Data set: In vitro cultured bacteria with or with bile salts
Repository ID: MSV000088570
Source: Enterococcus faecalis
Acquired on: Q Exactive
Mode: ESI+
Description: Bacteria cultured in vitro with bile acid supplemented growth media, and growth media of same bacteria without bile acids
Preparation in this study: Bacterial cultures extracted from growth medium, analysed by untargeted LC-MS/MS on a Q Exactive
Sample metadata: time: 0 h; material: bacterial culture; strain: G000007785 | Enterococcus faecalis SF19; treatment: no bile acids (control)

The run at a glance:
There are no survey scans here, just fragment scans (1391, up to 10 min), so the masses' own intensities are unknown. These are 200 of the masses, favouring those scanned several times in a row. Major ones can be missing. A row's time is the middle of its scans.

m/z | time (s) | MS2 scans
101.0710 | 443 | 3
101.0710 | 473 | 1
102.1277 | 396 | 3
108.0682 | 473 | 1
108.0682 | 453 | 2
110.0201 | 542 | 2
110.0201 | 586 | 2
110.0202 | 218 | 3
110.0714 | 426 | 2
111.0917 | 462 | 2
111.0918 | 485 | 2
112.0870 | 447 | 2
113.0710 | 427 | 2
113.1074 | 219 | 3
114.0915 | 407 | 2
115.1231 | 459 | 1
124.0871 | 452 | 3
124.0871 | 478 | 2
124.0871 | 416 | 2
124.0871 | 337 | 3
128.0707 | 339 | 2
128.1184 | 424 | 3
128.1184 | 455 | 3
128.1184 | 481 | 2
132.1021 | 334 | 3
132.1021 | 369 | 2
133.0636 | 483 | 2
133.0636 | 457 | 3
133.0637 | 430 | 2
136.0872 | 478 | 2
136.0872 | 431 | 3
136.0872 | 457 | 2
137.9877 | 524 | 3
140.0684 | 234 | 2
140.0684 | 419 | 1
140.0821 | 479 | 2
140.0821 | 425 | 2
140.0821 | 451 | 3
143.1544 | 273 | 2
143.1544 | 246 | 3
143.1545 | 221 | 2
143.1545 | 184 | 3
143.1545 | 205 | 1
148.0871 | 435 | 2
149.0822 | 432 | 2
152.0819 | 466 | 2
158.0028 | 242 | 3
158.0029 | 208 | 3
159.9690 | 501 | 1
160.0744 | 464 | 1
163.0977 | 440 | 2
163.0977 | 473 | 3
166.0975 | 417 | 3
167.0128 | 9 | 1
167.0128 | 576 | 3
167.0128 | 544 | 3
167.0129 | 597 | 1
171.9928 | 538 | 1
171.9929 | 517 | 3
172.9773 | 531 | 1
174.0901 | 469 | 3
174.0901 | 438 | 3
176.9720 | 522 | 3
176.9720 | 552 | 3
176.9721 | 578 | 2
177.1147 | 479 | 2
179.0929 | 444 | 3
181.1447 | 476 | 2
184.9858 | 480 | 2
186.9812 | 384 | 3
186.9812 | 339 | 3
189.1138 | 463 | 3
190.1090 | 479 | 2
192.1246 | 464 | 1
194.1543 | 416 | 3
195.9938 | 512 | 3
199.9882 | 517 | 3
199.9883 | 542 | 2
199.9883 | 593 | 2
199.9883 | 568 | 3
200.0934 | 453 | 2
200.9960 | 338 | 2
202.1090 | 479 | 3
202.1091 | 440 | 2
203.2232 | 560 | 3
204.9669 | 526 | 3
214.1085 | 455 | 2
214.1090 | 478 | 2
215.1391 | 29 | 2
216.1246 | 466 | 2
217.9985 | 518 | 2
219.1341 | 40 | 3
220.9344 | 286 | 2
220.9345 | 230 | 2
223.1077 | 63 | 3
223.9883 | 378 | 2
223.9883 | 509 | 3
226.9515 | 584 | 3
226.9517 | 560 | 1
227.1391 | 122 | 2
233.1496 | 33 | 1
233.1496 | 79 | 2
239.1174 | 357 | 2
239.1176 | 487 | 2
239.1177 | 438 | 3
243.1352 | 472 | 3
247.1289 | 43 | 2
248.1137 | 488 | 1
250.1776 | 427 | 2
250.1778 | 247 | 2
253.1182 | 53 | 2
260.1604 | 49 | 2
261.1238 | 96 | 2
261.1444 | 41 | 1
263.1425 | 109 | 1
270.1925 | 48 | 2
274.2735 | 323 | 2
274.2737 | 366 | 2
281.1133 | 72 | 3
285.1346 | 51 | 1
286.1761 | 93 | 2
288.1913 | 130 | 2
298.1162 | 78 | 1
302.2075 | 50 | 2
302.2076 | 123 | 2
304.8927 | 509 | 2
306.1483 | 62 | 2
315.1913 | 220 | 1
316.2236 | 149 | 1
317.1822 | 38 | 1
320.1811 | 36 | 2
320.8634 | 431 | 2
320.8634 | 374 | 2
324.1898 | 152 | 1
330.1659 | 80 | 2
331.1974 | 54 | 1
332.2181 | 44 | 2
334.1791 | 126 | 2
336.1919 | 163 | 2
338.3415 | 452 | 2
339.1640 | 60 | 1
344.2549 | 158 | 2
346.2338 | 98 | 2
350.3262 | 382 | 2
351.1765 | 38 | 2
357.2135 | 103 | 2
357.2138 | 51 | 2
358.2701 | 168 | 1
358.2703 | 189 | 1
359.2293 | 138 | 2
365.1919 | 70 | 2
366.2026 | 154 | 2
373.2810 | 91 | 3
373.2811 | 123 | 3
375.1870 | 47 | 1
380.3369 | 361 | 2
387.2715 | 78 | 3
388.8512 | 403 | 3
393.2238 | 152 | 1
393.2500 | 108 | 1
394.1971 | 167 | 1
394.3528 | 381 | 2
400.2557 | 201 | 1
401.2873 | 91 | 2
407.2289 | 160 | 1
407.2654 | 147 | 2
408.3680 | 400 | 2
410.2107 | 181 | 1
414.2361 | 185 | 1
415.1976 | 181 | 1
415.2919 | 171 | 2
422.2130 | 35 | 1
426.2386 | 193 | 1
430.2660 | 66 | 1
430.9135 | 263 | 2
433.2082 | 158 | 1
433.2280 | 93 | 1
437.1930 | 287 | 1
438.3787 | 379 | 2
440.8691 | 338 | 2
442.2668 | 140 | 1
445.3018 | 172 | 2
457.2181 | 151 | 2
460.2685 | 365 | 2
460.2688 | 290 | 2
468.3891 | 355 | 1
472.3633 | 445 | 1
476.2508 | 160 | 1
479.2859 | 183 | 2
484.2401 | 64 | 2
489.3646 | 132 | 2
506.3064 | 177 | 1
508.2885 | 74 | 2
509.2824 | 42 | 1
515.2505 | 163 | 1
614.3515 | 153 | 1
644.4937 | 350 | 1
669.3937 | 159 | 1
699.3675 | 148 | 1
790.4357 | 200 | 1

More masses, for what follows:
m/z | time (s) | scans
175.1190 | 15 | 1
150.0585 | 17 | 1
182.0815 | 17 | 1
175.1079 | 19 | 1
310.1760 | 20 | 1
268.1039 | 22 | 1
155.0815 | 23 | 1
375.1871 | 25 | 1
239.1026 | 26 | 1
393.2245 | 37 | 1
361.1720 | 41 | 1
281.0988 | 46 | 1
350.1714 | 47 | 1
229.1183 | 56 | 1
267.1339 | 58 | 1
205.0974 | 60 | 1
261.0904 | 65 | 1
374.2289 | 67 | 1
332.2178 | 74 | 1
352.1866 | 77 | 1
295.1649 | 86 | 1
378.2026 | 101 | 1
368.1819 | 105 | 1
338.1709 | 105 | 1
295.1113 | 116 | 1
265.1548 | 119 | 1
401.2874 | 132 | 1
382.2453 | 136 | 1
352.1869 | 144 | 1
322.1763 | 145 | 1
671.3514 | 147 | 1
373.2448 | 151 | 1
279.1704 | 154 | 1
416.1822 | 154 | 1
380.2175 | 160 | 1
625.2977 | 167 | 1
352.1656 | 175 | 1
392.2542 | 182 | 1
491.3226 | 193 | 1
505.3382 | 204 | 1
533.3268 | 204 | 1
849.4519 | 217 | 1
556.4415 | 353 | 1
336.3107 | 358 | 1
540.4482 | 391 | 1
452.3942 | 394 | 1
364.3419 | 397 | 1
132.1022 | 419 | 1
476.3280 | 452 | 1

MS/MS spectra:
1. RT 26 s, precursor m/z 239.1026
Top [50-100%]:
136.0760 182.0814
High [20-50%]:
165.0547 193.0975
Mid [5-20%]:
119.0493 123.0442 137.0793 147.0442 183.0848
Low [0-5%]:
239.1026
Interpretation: C11H14N2O4, seen as [M+H]+. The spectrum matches Gly-Tyr, NCC(=O)NC(Cc1ccc(O)cc1)C(=O)O (MSI level 2).
Annotated peaks:
- m/z 239.1026 C11H15N2O4+ precursor
- m/z 193.0975 C10H13N2O2+ (CH2O2 lost)
- m/z 182.0814 C9H12NO3+ (C2H3NO lost)
- m/z 165.0547 C9H9O3+ (C2H6N2O lost)
- m/z 147.0442 C9H7O2+ (C2H8N2O2 lost)
- m/z 136.0760 C8H10NO+ tyrosine immonium
- m/z 123.0442 C7H7O2+
- m/z 119.0493 C8H7O+

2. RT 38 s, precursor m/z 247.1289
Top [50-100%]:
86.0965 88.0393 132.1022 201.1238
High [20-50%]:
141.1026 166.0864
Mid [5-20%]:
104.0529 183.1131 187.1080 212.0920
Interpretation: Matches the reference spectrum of aspartylleucine. Formula C10H18N2O5, ion [M+H]+, structure CC(C)CC(NC(=O)C(N)CC(=O)O)C(=O)O. No standard was run, so an isomer is possible.
Annotated peaks:
- m/z 212.0920 C10H14NO4+ (H2O + NH3 lost)
- m/z 201.1238 C9H17N2O3+ (CH2O2 lost)
- m/z 187.1080 C8H15N2O3+ (C2H4O2 lost)
- m/z 183.1131 C9H15N2O2+ (CH2O2 + H2O lost)
- m/z 166.0864 C9H12NO2+
- m/z 141.1026 C7H13N2O+
- m/z 132.1022 C6H14NO2+
- m/z 88.0393 C3H6NO2+
- m/z 86.0965 C5H12N+

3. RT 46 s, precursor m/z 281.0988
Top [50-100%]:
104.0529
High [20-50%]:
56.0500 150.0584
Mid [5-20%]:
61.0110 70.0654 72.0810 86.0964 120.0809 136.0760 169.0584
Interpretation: [M+H]+ of C10H20N2O3S2; probably H-met-met-oh, CSCCC(N)C(=O)NC(CCSC)C(=O)O or a near isomer.
Annotated peaks:
- m/z 150.0584 C5H12NO2S+
- m/z 136.0760 C8H10NO+
- m/z 120.0809 C8H10N+
- m/z 104.0529 C4H10NS+
- m/z 86.0964 C5H12N+
- m/z 72.0810 C4H10N+
- m/z 70.0654 C4H8N+
- m/z 61.0110 C2H5S+
- m/z 56.0500 C3H6N+

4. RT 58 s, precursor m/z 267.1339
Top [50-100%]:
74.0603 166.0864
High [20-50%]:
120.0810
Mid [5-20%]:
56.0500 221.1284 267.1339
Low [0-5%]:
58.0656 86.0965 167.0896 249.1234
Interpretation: C13H18N2O4, seen as [M+H]+. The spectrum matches H-Thr-Phe-OH, CC(O)C(N)C(=O)NC(Cc1ccccc1)C(=O)O (MSI level 2).
Annotated peaks:
- m/z 267.1339 C13H19N2O4+ precursor
- m/z 249.1234 C13H17N2O3+ (H2O lost)
- m/z 221.1284 C12H17N2O2+ (CH2O2 lost)
- m/z 166.0864 C9H12NO2+
- m/z 120.0810 C8H10N+ phenylalanine immonium
- m/z 86.0965 C5H12N+
- m/z 74.0603 C3H8NO+
- m/z 58.0656 C3H8N+
- m/z 56.0500 C3H6N+

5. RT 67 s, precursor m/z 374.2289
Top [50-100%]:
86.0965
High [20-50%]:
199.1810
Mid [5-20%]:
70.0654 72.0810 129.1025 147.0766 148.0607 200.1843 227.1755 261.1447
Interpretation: [M+H]+ of C17H31N3O6; a weak lead is Ile-Ile-Glu, CCC(C)C(N)C(=O)NC(C(=O)NC(CCC(=O)O)C(=O)O)C(C)CC or something close to it.
Possible structures for C17H31N3O6 [M+H]+ (probability):
- Ile-Ile-Glu, CCC(C)C(N)C(=O)NC(C(=O)NC(CCC(=O)O)C(=O)O)C(C)CC 16%
- Leu-Leu-Glu, CC(C)CC(N)C(=O)NC(CC(C)C)C(=O)NC(CCC(=O)O)C(=O)O 10%
- Ile-Leu-Glu, CCC(C)C(N)C(=O)NC(CC(C)C)C(=O)NC(CCC(=O)O)C(=O)O 7%
- Leu-Ile-Glu, CCC(C)C(NC(=O)C(N)CC(C)C)C(=O)NC(CCC(=O)O)C(=O)O 5%
- other 62%
Annotated peaks:
- m/z 261.1447 C11H21N2O5+
- m/z 227.1755 C12H23N2O2+
- m/z 199.1810 C11H23N2O+
- m/z 148.0607 C5H10NO4+
- m/z 147.0766 C5H11N2O3+
- m/z 86.0965 C5H12N+
- m/z 72.0810 C4H10N+
- m/z 70.0654 C4H8N+

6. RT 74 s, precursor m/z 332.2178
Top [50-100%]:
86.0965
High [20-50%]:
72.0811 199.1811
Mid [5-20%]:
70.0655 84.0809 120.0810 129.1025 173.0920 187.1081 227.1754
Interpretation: [M+H]+ of C15H29N3O5; a weak lead is Leu-Ser-Ile, CCC(C)C(NC(=O)C(CO)NC(=O)C(N)CC(C)C)C(=O)O or something close to it.
Annotated peaks:
- m/z 227.1754 C12H23N2O2+
- m/z 199.1811 C11H23N2O+
- m/z 187.1081 C8H15N2O3+
- m/z 173.0920 C7H13N2O3+
- m/z 120.0810 C8H10N+
- m/z 86.0965 C5H12N+
- m/z 84.0809 C5H10N+
- m/z 72.0811 C4H10N+
- m/z 70.0655 C4H8N+

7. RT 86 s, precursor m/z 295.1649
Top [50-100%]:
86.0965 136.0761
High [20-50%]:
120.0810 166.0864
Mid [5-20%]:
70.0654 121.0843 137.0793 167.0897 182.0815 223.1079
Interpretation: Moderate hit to H-Tyr-Leu-OH, c1cc(O)ccc1CC(N)C(=O)NC(CC(C)C)C(=O)O; C15H22N2O4 as [M+H]+. The formula is firmer than the structure.
Annotated peaks:
- m/z 166.0864 C9H12NO2+
- m/z 136.0761 C8H10NO+
- m/z 120.0810 C8H10N+
- m/z 86.0965 C5H12N+
- m/z 70.0654 C4H8N+

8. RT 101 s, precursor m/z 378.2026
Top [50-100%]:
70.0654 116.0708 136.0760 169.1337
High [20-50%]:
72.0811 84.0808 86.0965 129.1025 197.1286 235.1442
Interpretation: [M+H]+ of C19H27N3O5; a weak lead is Val-Tyr-Pro, CC(C)C(N)C(=O)NC(Cc1ccc(O)cc1)C(=O)N1CCCC1C(=O)O or something close to it.
Possible structures for C19H27N3O5 [M+H]+ (probability):
- Val-Tyr-Pro, CC(C)C(N)C(=O)NC(Cc1ccc(O)cc1)C(=O)N1CCCC1C(=O)O 25%
- Tyr-Val-Pro, CC(C)C(NC(=O)C(N)Cc1ccc(O)cc1)C(=O)N1CCCC1C(=O)O 21%
- other 54%
Annotated peaks:
- m/z 235.1442 C13H19N2O2+
- m/z 197.1286 C10H17N2O2+
- m/z 169.1337 C9H17N2O+
- m/z 136.0760 C8H10NO+
- m/z 116.0708 C5H10NO2+
- m/z 86.0965 C5H12N+
- m/z 84.0808 C5H10N+
- m/z 72.0811 C4H10N+
- m/z 70.0654 C4H8N+

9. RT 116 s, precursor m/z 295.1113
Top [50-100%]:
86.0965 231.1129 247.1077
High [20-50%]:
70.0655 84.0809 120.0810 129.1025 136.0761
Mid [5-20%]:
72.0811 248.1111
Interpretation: [M+H]+ of C14H18N2O3S; a weak lead is CSCCC1NC(=O)C(Cc2ccc(O)cc2)NC1=O or something close to it.
Annotated peaks:
- m/z 247.1077 C13H15N2O3+ (CH4S lost)
- m/z 231.1129 C13H15N2O2+ (CH4OS lost)
- m/z 136.0761 C8H10NO+
- m/z 120.0810 C8H10N+
- m/z 86.0965 C5H12N+
- m/z 84.0809 C5H10N+
- m/z 72.0811 C4H10N+
- m/z 70.0655 C4H8N+

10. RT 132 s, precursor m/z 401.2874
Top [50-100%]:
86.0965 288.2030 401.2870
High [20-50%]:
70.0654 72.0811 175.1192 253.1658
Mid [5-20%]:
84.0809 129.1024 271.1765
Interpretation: [M+H]+ of C18H36N6O4; a weak lead is Ile-Arg-Leu, CCC(C)C(N)C(=O)NC(CCCN=C(N)N)C(=O)NC(CC(C)C)C(=O)O or something close to it. Likely class: Polypeptides.
Annotated peaks:
- m/z 401.2870 C18H37N6O4+ precursor
- m/z 288.2030 C12H26N5O3+
- m/z 271.1765 C12H23N4O3+
- m/z 253.1658 C12H21N4O2+
- m/z 175.1192 C6H15N4O2+
- m/z 86.0965 C5H12N+
- m/z 84.0809 C5H10N+
- m/z 72.0811 C4H10N+
- m/z 70.0654 C4H8N+

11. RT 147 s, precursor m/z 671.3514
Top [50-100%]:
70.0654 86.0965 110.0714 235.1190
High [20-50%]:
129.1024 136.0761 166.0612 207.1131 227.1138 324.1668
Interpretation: [M+H]+ of C32H46N8O8; a weak lead is Tyr-Ala-Leu-Pro-His-Ala, CC(C)CC(NC(=O)C(C)NC(=O)C(N)Cc1ccc(O)cc1)C(=O)N1CCCC1C(=O)NC(Cc1cnc[nH]1)C(=O)NC(C)C(=O)O or something close to it. Likely class: Polypeptides.
Possible structures for C32H46N8O8 [M+H]+ (probability):
- Tyr-Ala-Leu-Pro-His-Ala, CC(C)CC(NC(=O)C(C)NC(=O)C(N)Cc1ccc(O)cc1)C(=O)N1CCCC1C(=O)NC(Cc1cnc[nH]1)C(=O)NC(C)C(=O)O 24%
- other 76%
Annotated peaks:
- m/z 324.1668 C14H22N5O4+
- m/z 235.1190 C11H15N4O2+
- m/z 207.1131 C11H15N2O2+
- m/z 166.0612 C7H8N3O2+
- m/z 136.0761 C8H10NO+
- m/z 110.0714 C5H8N3+
- m/z 86.0965 C5H12N+
- m/z 70.0654 C4H8N+

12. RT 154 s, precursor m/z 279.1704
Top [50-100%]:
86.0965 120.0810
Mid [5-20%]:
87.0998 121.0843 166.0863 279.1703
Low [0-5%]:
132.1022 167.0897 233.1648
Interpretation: [M+H]+ of C15H22N2O3; a weak lead is H-Leu-Phe-OH, CC(C)CC(N)C(=O)NC(Cc1ccccc1)C(=O)O or something close to it. Likely class: Carboxylic acids and derivatives.
Annotated peaks:
- m/z 279.1703 C15H23N2O3+ precursor
- m/z 166.0863 C9H12NO2+
- m/z 120.0810 C8H10N+
- m/z 86.0965 C5H12N+

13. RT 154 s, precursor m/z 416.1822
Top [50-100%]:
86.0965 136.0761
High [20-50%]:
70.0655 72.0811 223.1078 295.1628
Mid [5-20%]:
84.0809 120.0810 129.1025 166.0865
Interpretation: [M+H]+ of C21H25N3O6; a weak lead is Tyr-Ser-Phe, NC(Cc1ccc(O)cc1)C(=O)NC(CO)C(=O)NC(Cc1ccccc1)C(=O)O or something close to it.
Possible structures for C21H25N3O6 [M+H]+ (probability):
- Tyr-Ser-Phe, NC(Cc1ccc(O)cc1)C(=O)NC(CO)C(=O)NC(Cc1ccccc1)C(=O)O 23%
- Ser-Tyr-Phe, NC(CO)C(=O)NC(Cc1ccc(O)cc1)C(=O)NC(Cc1ccccc1)C(=O)O 5%
- other 72%
Annotated peaks:
- m/z 223.1078 C11H15N2O3+
- m/z 166.0865 C9H12NO2+
- m/z 136.0761 C8H10NO+
- m/z 120.0810 C8H10N+
- m/z 86.0965 C5H12N+
- m/z 84.0809 C5H10N+
- m/z 72.0811 C4H10N+
- m/z 70.0655 C4H8N+

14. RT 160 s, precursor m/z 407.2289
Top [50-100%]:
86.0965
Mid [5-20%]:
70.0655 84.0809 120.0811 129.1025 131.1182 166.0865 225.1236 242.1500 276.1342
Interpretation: [M+H]+ of C20H30N4O5; a weak lead is Leu-Gln-Phe, CC(C)CC(N)C(=O)NC(CCC(N)=O)C(=O)NC(Cc1ccccc1)C(=O)O or something close to it.
Annotated peaks:
- m/z 276.1342 C14H18N3O3+
- m/z 242.1500 C11H20N3O3+
- m/z 225.1236 C11H17N2O3+
- m/z 166.0865 C9H12NO2+
- m/z 131.1182 C6H15N2O+
- m/z 120.0811 C8H10N+
- m/z 86.0965 C5H12N+
- m/z 84.0809 C5H10N+
- m/z 70.0655 C4H8N+

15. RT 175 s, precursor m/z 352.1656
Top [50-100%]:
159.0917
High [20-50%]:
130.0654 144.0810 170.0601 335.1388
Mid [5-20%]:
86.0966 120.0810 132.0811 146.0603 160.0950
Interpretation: [M+H]+, C20H21N3O3, NC(Cc1c[nH]c2ccccc12)C(=O)NC(Cc1ccccc1)C(=O)O, Trp-Phe [level 2].
Annotated peaks:
- m/z 335.1388 C20H19N2O3+ (NH3 lost)
- m/z 170.0601 C11H8NO+
- m/z 159.0917 C10H11N2+ tryptophan immonium
- m/z 146.0603 C9H8NO+
- m/z 144.0810 C10H10N+
- m/z 132.0811 C9H10N+
- m/z 130.0654 C9H8N+ indolylmethyl (quinolinium)
- m/z 120.0810 C8H10N+ phenylalanine immonium

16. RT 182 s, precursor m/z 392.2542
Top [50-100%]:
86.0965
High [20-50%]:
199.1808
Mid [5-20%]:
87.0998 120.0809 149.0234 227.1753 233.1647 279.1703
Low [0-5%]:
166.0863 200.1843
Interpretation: [M+H]+ of C21H33N3O4; a weak lead is Leu-Leu-Phe, CC(C)CC(N)C(=O)NC(CC(C)C)C(=O)NC(Cc1ccccc1)C(=O)O or something close to it.
Possible structures for C21H33N3O4 [M+H]+ (probability):
- Leu-Leu-Phe, CC(C)CC(N)C(=O)NC(CC(C)C)C(=O)NC(Cc1ccccc1)C(=O)O 23%
- Leu-Ile-Phe, CCC(C)C(NC(=O)C(N)CC(C)C)C(=O)NC(Cc1ccccc1)C(=O)O 10%
- Ile-Leu-Phe, CCC(C)C(N)C(=O)NC(CC(C)C)C(=O)NC(Cc1ccccc1)C(=O)O 6%
- Ile-Ile-Phe, CCC(C)C(N)C(=O)NC(C(=O)NC(Cc1ccccc1)C(=O)O)C(C)CC 6%
- other 55%
Annotated peaks:
- m/z 279.1703 C15H23N2O3+
- m/z 233.1647 C14H21N2O+
- m/z 227.1753 C12H23N2O2+
- m/z 199.1808 C11H23N2O+
- m/z 166.0863 C9H12NO2+
- m/z 149.0234 C8H5O3+
- m/z 120.0809 C8H10N+
- m/z 86.0965 C5H12N+

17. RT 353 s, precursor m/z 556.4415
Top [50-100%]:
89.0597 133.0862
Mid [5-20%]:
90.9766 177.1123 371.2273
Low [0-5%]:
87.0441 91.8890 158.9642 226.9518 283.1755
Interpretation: [M+NH4]+ of C28H58O9; probably Octaethylene glycol monododecyl ether, CCCCCCCCCCCCOCCOCCOCCOCCOCCOCCOCCOCCO or a near isomer.
Annotated peaks:
- m/z 371.2273 C16H35O9+
- m/z 177.1123 C8H17O4+
- m/z 133.0862 C6H13O3+
- m/z 89.0597 C4H9O2+

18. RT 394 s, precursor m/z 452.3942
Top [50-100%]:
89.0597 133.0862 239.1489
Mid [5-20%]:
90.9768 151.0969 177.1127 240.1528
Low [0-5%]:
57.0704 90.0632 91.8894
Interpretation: [M+NH4]+ of C24H50O6; probably CCCCCCCCCCCCCCOCCOCCOCCOCCOCCO or a near isomer. Likely class: Organooxygen compounds.
Annotated peaks:
- m/z 239.1489 C10H23O6+
- m/z 151.0969 C6H15O4+

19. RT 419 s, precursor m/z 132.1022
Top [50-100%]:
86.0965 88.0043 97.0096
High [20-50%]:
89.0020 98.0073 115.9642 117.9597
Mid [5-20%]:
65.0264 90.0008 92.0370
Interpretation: [M+H]+ of C6H13NO2; a weak lead is Leucine, CC(C)CC(N)C(=O)O or something close to it. Much of the strong signal is not assigned to this ion.

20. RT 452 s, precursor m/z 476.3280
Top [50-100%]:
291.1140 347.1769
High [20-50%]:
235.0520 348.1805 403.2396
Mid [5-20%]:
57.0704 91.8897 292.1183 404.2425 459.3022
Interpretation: Tentatively bis(2,4-ditert-butylphenyl) hydrogen phosphite, CC(C)(C)c1ccc(OP(O)Oc2ccc(C(C)(C)C)cc2C(C)(C)C)c(C(C)(C)C)c1 (C28H43O3P, [M+NH4]+).
Possible structures for C28H43O3P [M+NH4]+ (probability):
- bis(2,4-ditert-butylphenyl) hydrogen phosphite, CC(C)(C)c1ccc(OP(O)Oc2ccc(C(C)(C)C)cc2C(C)(C)C)c(C(C)(C)C)c1 58%
- other 42%
Annotated peaks:
- m/z 459.3022 C28H44O3P+ (NH3 lost)
- m/z 403.2396 C24H36O3P+ (C4H11N lost)
- m/z 347.1769 C20H28O3P+
- m/z 291.1140 C16H20O3P+
- m/z 235.0520 C12H12O3P+
- m/z 57.0704 C4H9+

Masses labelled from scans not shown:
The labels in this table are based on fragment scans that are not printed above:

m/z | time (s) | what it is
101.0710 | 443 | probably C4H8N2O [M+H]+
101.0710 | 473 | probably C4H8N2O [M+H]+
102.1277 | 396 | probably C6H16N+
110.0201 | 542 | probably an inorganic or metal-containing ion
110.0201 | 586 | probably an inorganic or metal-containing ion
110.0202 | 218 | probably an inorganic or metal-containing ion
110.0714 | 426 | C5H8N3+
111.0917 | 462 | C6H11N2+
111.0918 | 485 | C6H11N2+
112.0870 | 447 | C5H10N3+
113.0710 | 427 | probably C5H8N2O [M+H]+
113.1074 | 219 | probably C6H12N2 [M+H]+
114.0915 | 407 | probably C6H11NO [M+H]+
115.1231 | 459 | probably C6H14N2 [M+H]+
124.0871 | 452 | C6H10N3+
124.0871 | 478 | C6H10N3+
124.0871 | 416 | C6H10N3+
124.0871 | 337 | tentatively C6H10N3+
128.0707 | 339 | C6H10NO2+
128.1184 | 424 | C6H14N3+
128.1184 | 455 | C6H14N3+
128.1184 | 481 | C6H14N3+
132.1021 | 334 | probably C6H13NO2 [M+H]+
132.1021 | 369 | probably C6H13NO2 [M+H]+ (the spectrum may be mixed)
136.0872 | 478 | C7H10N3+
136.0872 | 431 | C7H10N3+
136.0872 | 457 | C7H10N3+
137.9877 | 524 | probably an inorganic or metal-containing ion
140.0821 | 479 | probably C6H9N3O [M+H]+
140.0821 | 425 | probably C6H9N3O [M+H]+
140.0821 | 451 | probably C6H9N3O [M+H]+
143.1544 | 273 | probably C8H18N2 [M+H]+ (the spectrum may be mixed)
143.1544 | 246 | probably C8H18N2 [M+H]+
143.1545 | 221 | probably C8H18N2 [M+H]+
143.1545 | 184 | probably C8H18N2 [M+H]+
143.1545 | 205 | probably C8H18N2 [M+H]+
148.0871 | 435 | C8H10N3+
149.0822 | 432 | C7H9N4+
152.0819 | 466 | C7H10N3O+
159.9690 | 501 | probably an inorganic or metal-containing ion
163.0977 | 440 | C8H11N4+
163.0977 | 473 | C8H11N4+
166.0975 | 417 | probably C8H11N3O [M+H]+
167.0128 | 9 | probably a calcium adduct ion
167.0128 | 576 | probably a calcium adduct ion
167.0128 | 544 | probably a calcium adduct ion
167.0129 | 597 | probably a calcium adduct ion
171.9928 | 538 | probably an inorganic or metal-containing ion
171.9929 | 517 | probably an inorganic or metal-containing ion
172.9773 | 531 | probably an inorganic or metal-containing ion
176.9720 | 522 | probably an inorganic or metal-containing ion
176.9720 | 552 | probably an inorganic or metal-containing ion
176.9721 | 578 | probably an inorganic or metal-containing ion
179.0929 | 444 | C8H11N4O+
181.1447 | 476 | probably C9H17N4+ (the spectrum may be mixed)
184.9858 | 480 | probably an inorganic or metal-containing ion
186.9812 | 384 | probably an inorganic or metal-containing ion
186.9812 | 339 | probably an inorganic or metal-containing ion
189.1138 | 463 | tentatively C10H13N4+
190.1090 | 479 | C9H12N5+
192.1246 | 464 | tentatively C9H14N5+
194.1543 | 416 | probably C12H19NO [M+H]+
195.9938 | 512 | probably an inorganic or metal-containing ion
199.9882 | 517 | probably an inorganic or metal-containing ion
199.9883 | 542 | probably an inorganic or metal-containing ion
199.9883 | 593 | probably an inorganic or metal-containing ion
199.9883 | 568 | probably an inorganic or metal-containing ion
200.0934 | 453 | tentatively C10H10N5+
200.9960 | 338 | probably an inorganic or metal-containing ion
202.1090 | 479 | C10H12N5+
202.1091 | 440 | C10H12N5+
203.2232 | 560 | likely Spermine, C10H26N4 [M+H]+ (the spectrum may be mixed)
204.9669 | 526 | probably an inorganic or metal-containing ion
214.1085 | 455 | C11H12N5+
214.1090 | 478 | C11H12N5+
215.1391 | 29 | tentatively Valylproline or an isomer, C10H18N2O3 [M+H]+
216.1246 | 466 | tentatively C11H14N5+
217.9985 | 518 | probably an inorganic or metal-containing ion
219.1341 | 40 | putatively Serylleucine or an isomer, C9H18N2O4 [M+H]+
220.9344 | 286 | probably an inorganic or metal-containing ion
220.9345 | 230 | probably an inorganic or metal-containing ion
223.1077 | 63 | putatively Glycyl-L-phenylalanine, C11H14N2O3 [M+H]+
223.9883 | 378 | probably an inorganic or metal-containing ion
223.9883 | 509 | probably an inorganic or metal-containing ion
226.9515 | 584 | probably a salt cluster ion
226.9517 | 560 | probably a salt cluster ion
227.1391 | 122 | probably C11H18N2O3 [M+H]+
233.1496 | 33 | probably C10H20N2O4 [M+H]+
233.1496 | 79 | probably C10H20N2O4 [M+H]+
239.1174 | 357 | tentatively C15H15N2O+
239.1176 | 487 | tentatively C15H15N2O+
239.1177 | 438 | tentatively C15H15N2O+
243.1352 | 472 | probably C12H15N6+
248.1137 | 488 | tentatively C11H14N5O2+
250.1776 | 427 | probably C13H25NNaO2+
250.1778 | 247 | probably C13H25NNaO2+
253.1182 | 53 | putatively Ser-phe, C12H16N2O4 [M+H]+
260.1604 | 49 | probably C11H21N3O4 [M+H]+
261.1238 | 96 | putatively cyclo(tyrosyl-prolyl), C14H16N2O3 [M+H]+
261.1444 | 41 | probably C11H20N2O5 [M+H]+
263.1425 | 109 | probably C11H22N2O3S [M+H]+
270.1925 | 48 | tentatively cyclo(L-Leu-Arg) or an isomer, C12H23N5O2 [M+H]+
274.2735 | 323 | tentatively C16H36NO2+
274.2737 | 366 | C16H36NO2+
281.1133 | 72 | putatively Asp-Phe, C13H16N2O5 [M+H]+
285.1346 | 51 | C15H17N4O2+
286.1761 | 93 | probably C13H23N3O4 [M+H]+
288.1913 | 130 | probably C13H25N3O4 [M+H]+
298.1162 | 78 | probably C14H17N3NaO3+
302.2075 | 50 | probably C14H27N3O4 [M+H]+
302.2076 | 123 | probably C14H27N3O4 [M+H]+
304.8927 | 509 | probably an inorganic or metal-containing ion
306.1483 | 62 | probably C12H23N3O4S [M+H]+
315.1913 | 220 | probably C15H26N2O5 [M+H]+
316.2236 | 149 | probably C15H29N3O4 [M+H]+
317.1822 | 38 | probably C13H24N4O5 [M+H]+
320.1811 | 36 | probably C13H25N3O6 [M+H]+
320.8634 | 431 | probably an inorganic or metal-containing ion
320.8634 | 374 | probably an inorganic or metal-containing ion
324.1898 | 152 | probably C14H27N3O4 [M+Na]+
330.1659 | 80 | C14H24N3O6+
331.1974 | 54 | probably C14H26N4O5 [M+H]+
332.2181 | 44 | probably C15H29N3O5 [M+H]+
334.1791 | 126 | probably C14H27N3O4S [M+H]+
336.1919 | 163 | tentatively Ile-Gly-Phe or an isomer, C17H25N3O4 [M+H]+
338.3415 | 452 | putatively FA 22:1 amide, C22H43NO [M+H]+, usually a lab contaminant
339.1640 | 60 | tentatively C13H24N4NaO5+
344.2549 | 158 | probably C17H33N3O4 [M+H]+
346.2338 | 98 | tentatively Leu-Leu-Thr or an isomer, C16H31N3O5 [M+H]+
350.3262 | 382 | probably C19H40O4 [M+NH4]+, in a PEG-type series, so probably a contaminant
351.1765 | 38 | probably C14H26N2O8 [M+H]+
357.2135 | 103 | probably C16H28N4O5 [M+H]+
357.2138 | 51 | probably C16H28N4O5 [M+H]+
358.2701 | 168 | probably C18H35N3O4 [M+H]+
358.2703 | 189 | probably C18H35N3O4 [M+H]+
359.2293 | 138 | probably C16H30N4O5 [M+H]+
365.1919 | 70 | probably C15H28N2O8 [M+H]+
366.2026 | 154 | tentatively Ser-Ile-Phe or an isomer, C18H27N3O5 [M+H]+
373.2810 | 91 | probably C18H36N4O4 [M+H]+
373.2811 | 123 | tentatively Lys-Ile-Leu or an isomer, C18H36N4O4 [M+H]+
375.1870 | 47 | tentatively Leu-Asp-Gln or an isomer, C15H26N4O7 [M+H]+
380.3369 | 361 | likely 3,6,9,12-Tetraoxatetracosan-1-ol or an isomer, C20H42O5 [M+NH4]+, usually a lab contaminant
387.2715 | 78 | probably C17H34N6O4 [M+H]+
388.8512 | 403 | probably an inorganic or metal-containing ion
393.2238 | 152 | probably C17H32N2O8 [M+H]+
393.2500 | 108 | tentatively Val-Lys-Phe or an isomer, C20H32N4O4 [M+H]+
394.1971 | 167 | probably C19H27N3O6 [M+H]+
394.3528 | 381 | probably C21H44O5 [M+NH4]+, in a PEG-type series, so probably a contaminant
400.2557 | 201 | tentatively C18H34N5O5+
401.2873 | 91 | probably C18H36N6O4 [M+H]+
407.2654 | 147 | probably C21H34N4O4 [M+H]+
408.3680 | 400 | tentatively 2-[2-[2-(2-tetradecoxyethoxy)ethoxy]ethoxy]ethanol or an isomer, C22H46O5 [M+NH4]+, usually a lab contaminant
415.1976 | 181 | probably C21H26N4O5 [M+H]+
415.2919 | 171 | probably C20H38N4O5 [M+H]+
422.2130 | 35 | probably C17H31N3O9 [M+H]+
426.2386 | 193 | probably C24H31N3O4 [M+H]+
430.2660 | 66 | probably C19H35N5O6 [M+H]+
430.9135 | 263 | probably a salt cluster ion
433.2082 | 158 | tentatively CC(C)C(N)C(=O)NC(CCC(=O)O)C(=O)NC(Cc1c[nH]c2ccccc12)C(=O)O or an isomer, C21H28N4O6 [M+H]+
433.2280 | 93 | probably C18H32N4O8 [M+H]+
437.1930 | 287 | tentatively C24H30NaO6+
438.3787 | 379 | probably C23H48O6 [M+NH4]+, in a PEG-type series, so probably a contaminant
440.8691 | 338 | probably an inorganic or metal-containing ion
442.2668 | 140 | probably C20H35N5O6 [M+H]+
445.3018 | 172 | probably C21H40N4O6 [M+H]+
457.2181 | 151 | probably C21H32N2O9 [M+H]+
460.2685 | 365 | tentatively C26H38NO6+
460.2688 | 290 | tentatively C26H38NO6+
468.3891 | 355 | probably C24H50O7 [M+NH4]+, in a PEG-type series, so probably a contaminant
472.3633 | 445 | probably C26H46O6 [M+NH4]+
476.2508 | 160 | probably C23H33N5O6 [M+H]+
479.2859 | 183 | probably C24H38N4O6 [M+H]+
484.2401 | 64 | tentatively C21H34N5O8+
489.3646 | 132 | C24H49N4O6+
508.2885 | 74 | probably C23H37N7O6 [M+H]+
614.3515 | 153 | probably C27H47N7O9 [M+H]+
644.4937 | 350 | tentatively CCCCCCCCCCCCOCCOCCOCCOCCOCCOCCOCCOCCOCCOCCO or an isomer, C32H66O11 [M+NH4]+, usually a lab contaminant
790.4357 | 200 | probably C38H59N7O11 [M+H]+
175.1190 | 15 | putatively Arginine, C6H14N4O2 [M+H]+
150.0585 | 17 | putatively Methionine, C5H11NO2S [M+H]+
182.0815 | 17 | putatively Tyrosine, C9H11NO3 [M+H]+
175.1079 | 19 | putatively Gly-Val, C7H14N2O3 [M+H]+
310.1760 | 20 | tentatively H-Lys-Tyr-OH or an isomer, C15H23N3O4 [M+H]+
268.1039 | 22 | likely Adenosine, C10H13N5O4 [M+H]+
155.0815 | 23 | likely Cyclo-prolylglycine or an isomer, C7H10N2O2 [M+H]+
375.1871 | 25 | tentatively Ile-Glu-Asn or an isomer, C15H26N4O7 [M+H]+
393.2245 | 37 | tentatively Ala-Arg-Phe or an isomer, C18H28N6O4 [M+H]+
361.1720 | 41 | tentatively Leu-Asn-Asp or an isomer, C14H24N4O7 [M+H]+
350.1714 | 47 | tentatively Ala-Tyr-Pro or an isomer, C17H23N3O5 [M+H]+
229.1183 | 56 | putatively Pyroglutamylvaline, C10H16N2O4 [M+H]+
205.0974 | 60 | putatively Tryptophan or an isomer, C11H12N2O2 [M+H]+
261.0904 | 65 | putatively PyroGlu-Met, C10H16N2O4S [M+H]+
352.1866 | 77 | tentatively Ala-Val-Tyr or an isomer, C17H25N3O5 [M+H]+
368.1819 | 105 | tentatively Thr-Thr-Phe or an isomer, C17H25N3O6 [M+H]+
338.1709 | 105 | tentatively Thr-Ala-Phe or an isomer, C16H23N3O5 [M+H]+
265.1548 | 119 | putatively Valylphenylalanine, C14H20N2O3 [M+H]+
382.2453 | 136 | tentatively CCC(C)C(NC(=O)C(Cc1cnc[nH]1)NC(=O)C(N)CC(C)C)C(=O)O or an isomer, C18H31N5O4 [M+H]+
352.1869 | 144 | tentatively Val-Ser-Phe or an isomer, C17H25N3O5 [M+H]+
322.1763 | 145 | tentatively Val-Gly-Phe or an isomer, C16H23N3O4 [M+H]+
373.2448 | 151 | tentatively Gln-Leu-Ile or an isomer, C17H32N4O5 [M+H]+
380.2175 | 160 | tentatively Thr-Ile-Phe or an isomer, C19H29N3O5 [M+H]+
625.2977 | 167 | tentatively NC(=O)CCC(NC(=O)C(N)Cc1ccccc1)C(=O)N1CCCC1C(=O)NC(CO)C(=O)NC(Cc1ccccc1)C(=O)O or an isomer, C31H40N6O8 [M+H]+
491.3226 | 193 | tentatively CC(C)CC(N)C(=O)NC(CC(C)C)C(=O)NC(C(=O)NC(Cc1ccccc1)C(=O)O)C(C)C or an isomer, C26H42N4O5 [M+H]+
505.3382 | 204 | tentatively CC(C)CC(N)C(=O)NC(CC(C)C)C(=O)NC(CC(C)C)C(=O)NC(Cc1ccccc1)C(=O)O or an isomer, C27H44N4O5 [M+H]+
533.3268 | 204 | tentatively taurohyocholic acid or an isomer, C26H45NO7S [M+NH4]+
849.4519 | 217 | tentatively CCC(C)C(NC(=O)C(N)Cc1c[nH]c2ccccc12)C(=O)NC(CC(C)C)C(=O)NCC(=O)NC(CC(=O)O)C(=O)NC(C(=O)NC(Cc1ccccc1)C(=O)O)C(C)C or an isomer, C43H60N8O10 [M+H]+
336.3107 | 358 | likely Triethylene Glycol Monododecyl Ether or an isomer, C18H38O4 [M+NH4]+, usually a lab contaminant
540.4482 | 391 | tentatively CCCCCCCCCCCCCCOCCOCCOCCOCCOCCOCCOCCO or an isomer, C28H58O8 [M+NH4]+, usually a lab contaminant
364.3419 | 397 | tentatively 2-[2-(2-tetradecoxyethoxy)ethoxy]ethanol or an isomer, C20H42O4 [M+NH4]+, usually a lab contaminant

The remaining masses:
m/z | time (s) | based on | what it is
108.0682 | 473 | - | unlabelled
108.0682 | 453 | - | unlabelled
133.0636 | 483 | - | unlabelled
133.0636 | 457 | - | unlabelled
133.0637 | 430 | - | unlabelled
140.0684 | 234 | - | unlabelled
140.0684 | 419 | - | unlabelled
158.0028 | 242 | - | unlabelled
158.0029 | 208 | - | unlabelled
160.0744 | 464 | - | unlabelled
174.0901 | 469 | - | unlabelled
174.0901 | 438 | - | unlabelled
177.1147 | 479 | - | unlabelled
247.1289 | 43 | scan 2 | putatively aspartylleucine or an isomer, C10H18N2O5 [M+H]+
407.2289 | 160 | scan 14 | tentatively Leu-Gln-Phe or an isomer, C20H30N4O5 [M+H]+
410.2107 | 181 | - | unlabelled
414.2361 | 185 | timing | probably [M+Na]+ of the molecule that gives 392.2542 (tentatively Leu-Leu-Phe or an isomer)
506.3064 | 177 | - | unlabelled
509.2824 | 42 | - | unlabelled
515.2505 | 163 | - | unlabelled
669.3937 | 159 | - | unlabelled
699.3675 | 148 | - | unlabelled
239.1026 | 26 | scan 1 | putatively Gly-Tyr, C11H14N2O4 [M+H]+
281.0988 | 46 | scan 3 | likely H-met-met-oh or an isomer, C10H20N2O3S2 [M+H]+
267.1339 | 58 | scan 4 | putatively H-Thr-Phe-OH, C13H18N2O4 [M+H]+
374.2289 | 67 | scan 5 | tentatively Ile-Ile-Glu or an isomer, C17H31N3O6 [M+H]+
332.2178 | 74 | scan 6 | tentatively Leu-Ser-Ile or an isomer, C15H29N3O5 [M+H]+
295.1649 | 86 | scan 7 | tentatively H-Tyr-Leu-OH or an isomer, C15H22N2O4 [M+H]+
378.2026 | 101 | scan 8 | tentatively Val-Tyr-Pro or an isomer, C19H27N3O5 [M+H]+
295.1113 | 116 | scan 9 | tentatively CSCCC1NC(=O)C(Cc2ccc(O)cc2)NC1=O or an isomer, C14H18N2O3S [M+H]+
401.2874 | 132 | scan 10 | tentatively Ile-Arg-Leu or an isomer, C18H36N6O4 [M+H]+
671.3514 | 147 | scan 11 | tentatively Tyr-Ala-Leu-Pro-His-Ala or an isomer, C32H46N8O8 [M+H]+
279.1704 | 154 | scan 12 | tentatively H-Leu-Phe-OH or an isomer, C15H22N2O3 [M+H]+
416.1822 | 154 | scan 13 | tentatively Tyr-Ser-Phe or an isomer, C21H25N3O6 [M+H]+
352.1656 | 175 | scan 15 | putatively Trp-Phe, C20H21N3O3 [M+H]+
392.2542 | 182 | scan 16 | tentatively Leu-Leu-Phe or an isomer, C21H33N3O4 [M+H]+
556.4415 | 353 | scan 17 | likely Octaethylene glycol monododecyl ether or an isomer, C28H58O9 [M+NH4]+, usually a lab contaminant
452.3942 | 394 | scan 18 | likely CCCCCCCCCCCCCCOCCOCCOCCOCCOCCO or an isomer, C24H50O6 [M+NH4]+, usually a lab contaminant
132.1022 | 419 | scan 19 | tentatively Leucine or an isomer, C6H13NO2 [M+H]+ (the spectrum may be mixed)
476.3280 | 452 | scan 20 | tentatively bis(2,4-ditert-butylphenyl) hydrogen phosphite, C28H43O3P [M+NH4]+, usually a lab contaminant

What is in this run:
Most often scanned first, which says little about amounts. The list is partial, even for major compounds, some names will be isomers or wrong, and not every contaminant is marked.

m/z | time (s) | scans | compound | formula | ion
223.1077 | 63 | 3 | putatively Glycyl-L-phenylalanine | C11H14N2O3 | [M+H]+
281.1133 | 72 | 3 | putatively Asp-Phe | C13H16N2O5 | [M+H]+
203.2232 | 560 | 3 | likely Spermine (the spectrum may be mixed) | C10H26N4 | [M+H]+
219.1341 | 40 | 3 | putatively Serylleucine or an isomer | C9H18N2O4 | [M+H]+
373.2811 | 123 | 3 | tentatively Lys-Ile-Leu or an isomer | C18H36N4O4 | [M+H]+
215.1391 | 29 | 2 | tentatively Valylproline or an isomer | C10H18N2O3 | [M+H]+
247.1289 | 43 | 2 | putatively aspartylleucine or an isomer | C10H18N2O5 | [M+H]+
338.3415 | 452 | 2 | putatively FA 22:1 amide, usually a lab contaminant | C22H43NO | [M+H]+
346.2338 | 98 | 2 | tentatively Leu-Leu-Thr or an isomer | C16H31N3O5 | [M+H]+
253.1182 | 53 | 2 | putatively Ser-phe | C12H16N2O4 | [M+H]+
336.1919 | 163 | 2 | tentatively Ile-Gly-Phe or an isomer | C17H25N3O4 | [M+H]+
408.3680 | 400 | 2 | tentatively 2-[2-[2-(2-tetradecoxyethoxy)ethoxy]ethoxy]ethanol or an isomer, usually a lab contaminant | C22H46O5 | [M+NH4]+
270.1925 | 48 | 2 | tentatively cyclo(L-Leu-Arg) or an isomer | C12H23N5O2 | [M+H]+
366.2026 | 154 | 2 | tentatively Ser-Ile-Phe or an isomer | C18H27N3O5 | [M+H]+
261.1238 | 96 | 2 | putatively cyclo(tyrosyl-prolyl) | C14H16N2O3 | [M+H]+
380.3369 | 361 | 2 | likely 3,6,9,12-Tetraoxatetracosan-1-ol or an isomer, usually a lab contaminant | C20H42O5 | [M+NH4]+
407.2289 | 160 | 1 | tentatively Leu-Gln-Phe or an isomer | C20H30N4O5 | [M+H]+
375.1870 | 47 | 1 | tentatively Leu-Asp-Gln or an isomer | C15H26N4O7 | [M+H]+
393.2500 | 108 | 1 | tentatively Val-Lys-Phe or an isomer | C20H32N4O4 | [M+H]+
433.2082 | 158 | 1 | tentatively CC(C)C(N)C(=O)NC(CCC(=O)O)C(=O)NC(Cc1c[nH]c2ccccc12)C(=O)O or an isomer | C21H28N4O6 | [M+H]+
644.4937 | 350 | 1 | tentatively CCCCCCCCCCCCOCCOCCOCCOCCOCCOCCOCCOCCOCCOCCO or an isomer, usually a lab contaminant | C32H66O11 | [M+NH4]+
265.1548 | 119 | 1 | putatively Valylphenylalanine | C14H20N2O3 | [M+H]+
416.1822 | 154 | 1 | tentatively Tyr-Ser-Phe or an isomer | C21H25N3O6 | [M+H]+
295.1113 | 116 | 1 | tentatively CSCCC1NC(=O)C(Cc2ccc(O)cc2)NC1=O or an isomer | C14H18N2O3S | [M+H]+
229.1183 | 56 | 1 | putatively Pyroglutamylvaline | C10H16N2O4 | [M+H]+
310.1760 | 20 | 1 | tentatively H-Lys-Tyr-OH or an isomer | C15H23N3O4 | [M+H]+
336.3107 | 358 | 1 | likely Triethylene Glycol Monododecyl Ether or an isomer, usually a lab contaminant | C18H38O4 | [M+NH4]+
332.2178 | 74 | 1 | tentatively Leu-Ser-Ile or an isomer | C15H29N3O5 | [M+H]+
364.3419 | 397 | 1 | tentatively 2-[2-(2-tetradecoxyethoxy)ethoxy]ethanol or an isomer, usually a lab contaminant | C20H42O4 | [M+NH4]+
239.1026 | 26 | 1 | putatively Gly-Tyr | C11H14N2O4 | [M+H]+
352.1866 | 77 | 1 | tentatively Ala-Val-Tyr or an isomer | C17H25N3O5 | [M+H]+
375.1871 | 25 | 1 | tentatively Ile-Glu-Asn or an isomer | C15H26N4O7 | [M+H]+
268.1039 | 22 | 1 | likely Adenosine | C10H13N5O4 | [M+H]+
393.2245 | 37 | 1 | tentatively Ala-Arg-Phe or an isomer | C18H28N6O4 | [M+H]+
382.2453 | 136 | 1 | tentatively CCC(C)C(NC(=O)C(Cc1cnc[nH]1)NC(=O)C(N)CC(C)C)C(=O)O or an isomer | C18H31N5O4 | [M+H]+
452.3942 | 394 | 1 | likely CCCCCCCCCCCCCCOCCOCCOCCOCCOCCO or an isomer, usually a lab contaminant | C24H50O6 | [M+NH4]+
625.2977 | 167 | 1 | tentatively NC(=O)CCC(NC(=O)C(N)Cc1ccccc1)C(=O)N1CCCC1C(=O)NC(CO)C(=O)NC(Cc1ccccc1)C(=O)O or an isomer | C31H40N6O8 | [M+H]+
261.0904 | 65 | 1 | putatively PyroGlu-Met | C10H16N2O4S | [M+H]+
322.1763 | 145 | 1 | tentatively Val-Gly-Phe or an isomer | C16H23N3O4 | [M+H]+
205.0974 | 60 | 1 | putatively Tryptophan or an isomer | C11H12N2O2 | [M+H]+
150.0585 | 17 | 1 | putatively Methionine | C5H11NO2S | [M+H]+
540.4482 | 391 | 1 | tentatively CCCCCCCCCCCCCCOCCOCCOCCOCCOCCOCCOCCO or an isomer, usually a lab contaminant | C28H58O8 | [M+NH4]+
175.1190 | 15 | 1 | putatively Arginine | C6H14N4O2 | [M+H]+
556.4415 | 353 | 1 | likely Octaethylene glycol monododecyl ether or an isomer, usually a lab contaminant | C28H58O9 | [M+NH4]+
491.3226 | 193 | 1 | tentatively CC(C)CC(N)C(=O)NC(CC(C)C)C(=O)NC(C(=O)NC(Cc1ccccc1)C(=O)O)C(C)C or an isomer | C26H42N4O5 | [M+H]+
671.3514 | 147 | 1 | tentatively Tyr-Ala-Leu-Pro-His-Ala or an isomer | C32H46N8O8 | [M+H]+
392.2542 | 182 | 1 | tentatively Leu-Leu-Phe or an isomer | C21H33N3O4 | [M+H]+
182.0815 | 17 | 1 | putatively Tyrosine | C9H11NO3 | [M+H]+
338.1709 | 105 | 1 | tentatively Thr-Ala-Phe or an isomer | C16H23N3O5 | [M+H]+
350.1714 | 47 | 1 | tentatively Ala-Tyr-Pro or an isomer | C17H23N3O5 | [M+H]+
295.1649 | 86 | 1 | tentatively H-Tyr-Leu-OH or an isomer | C15H22N2O4 | [M+H]+
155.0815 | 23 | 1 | likely Cyclo-prolylglycine or an isomer | C7H10N2O2 | [M+H]+
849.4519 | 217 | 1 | tentatively CCC(C)C(NC(=O)C(N)Cc1c[nH]c2ccccc12)C(=O)NC(CC(C)C)C(=O)NCC(=O)NC(CC(=O)O)C(=O)NC(C(=O)NC(Cc1ccccc1)C(=O)O)C(C)C or an isomer | C43H60N8O10 | [M+H]+
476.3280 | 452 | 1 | tentatively bis(2,4-ditert-butylphenyl) hydrogen phosphite, usually a lab contaminant | C28H43O3P | [M+NH4]+
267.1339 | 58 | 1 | putatively H-Thr-Phe-OH | C13H18N2O4 | [M+H]+
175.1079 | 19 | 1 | putatively Gly-Val | C7H14N2O3 | [M+H]+
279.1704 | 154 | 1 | tentatively H-Leu-Phe-OH or an isomer | C15H22N2O3 | [M+H]+
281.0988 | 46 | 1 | likely H-met-met-oh or an isomer | C10H20N2O3S2 | [M+H]+
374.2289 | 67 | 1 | tentatively Ile-Ile-Glu or an isomer | C17H31N3O6 | [M+H]+
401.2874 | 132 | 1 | tentatively Ile-Arg-Leu or an isomer | C18H36N6O4 | [M+H]+
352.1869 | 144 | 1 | tentatively Val-Ser-Phe or an isomer | C17H25N3O5 | [M+H]+
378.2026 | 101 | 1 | tentatively Val-Tyr-Pro or an isomer | C19H27N3O5 | [M+H]+
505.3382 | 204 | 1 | tentatively CC(C)CC(N)C(=O)NC(CC(C)C)C(=O)NC(CC(C)C)C(=O)NC(Cc1ccccc1)C(=O)O or an isomer | C27H44N4O5 | [M+H]+
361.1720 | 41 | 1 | tentatively Leu-Asn-Asp or an isomer | C14H24N4O7 | [M+H]+
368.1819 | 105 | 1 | tentatively Thr-Thr-Phe or an isomer | C17H25N3O6 | [M+H]+
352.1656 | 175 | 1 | putatively Trp-Phe | C20H21N3O3 | [M+H]+
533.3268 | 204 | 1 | tentatively taurohyocholic acid or an isomer | C26H45NO7S | [M+NH4]+
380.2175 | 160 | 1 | tentatively Thr-Ile-Phe or an isomer | C19H29N3O5 | [M+H]+
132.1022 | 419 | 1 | tentatively Leucine or an isomer (the spectrum may be mixed) | C6H13NO2 | [M+H]+
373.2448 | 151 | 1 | tentatively Gln-Leu-Ile or an isomer | C17H32N4O5 | [M+H]+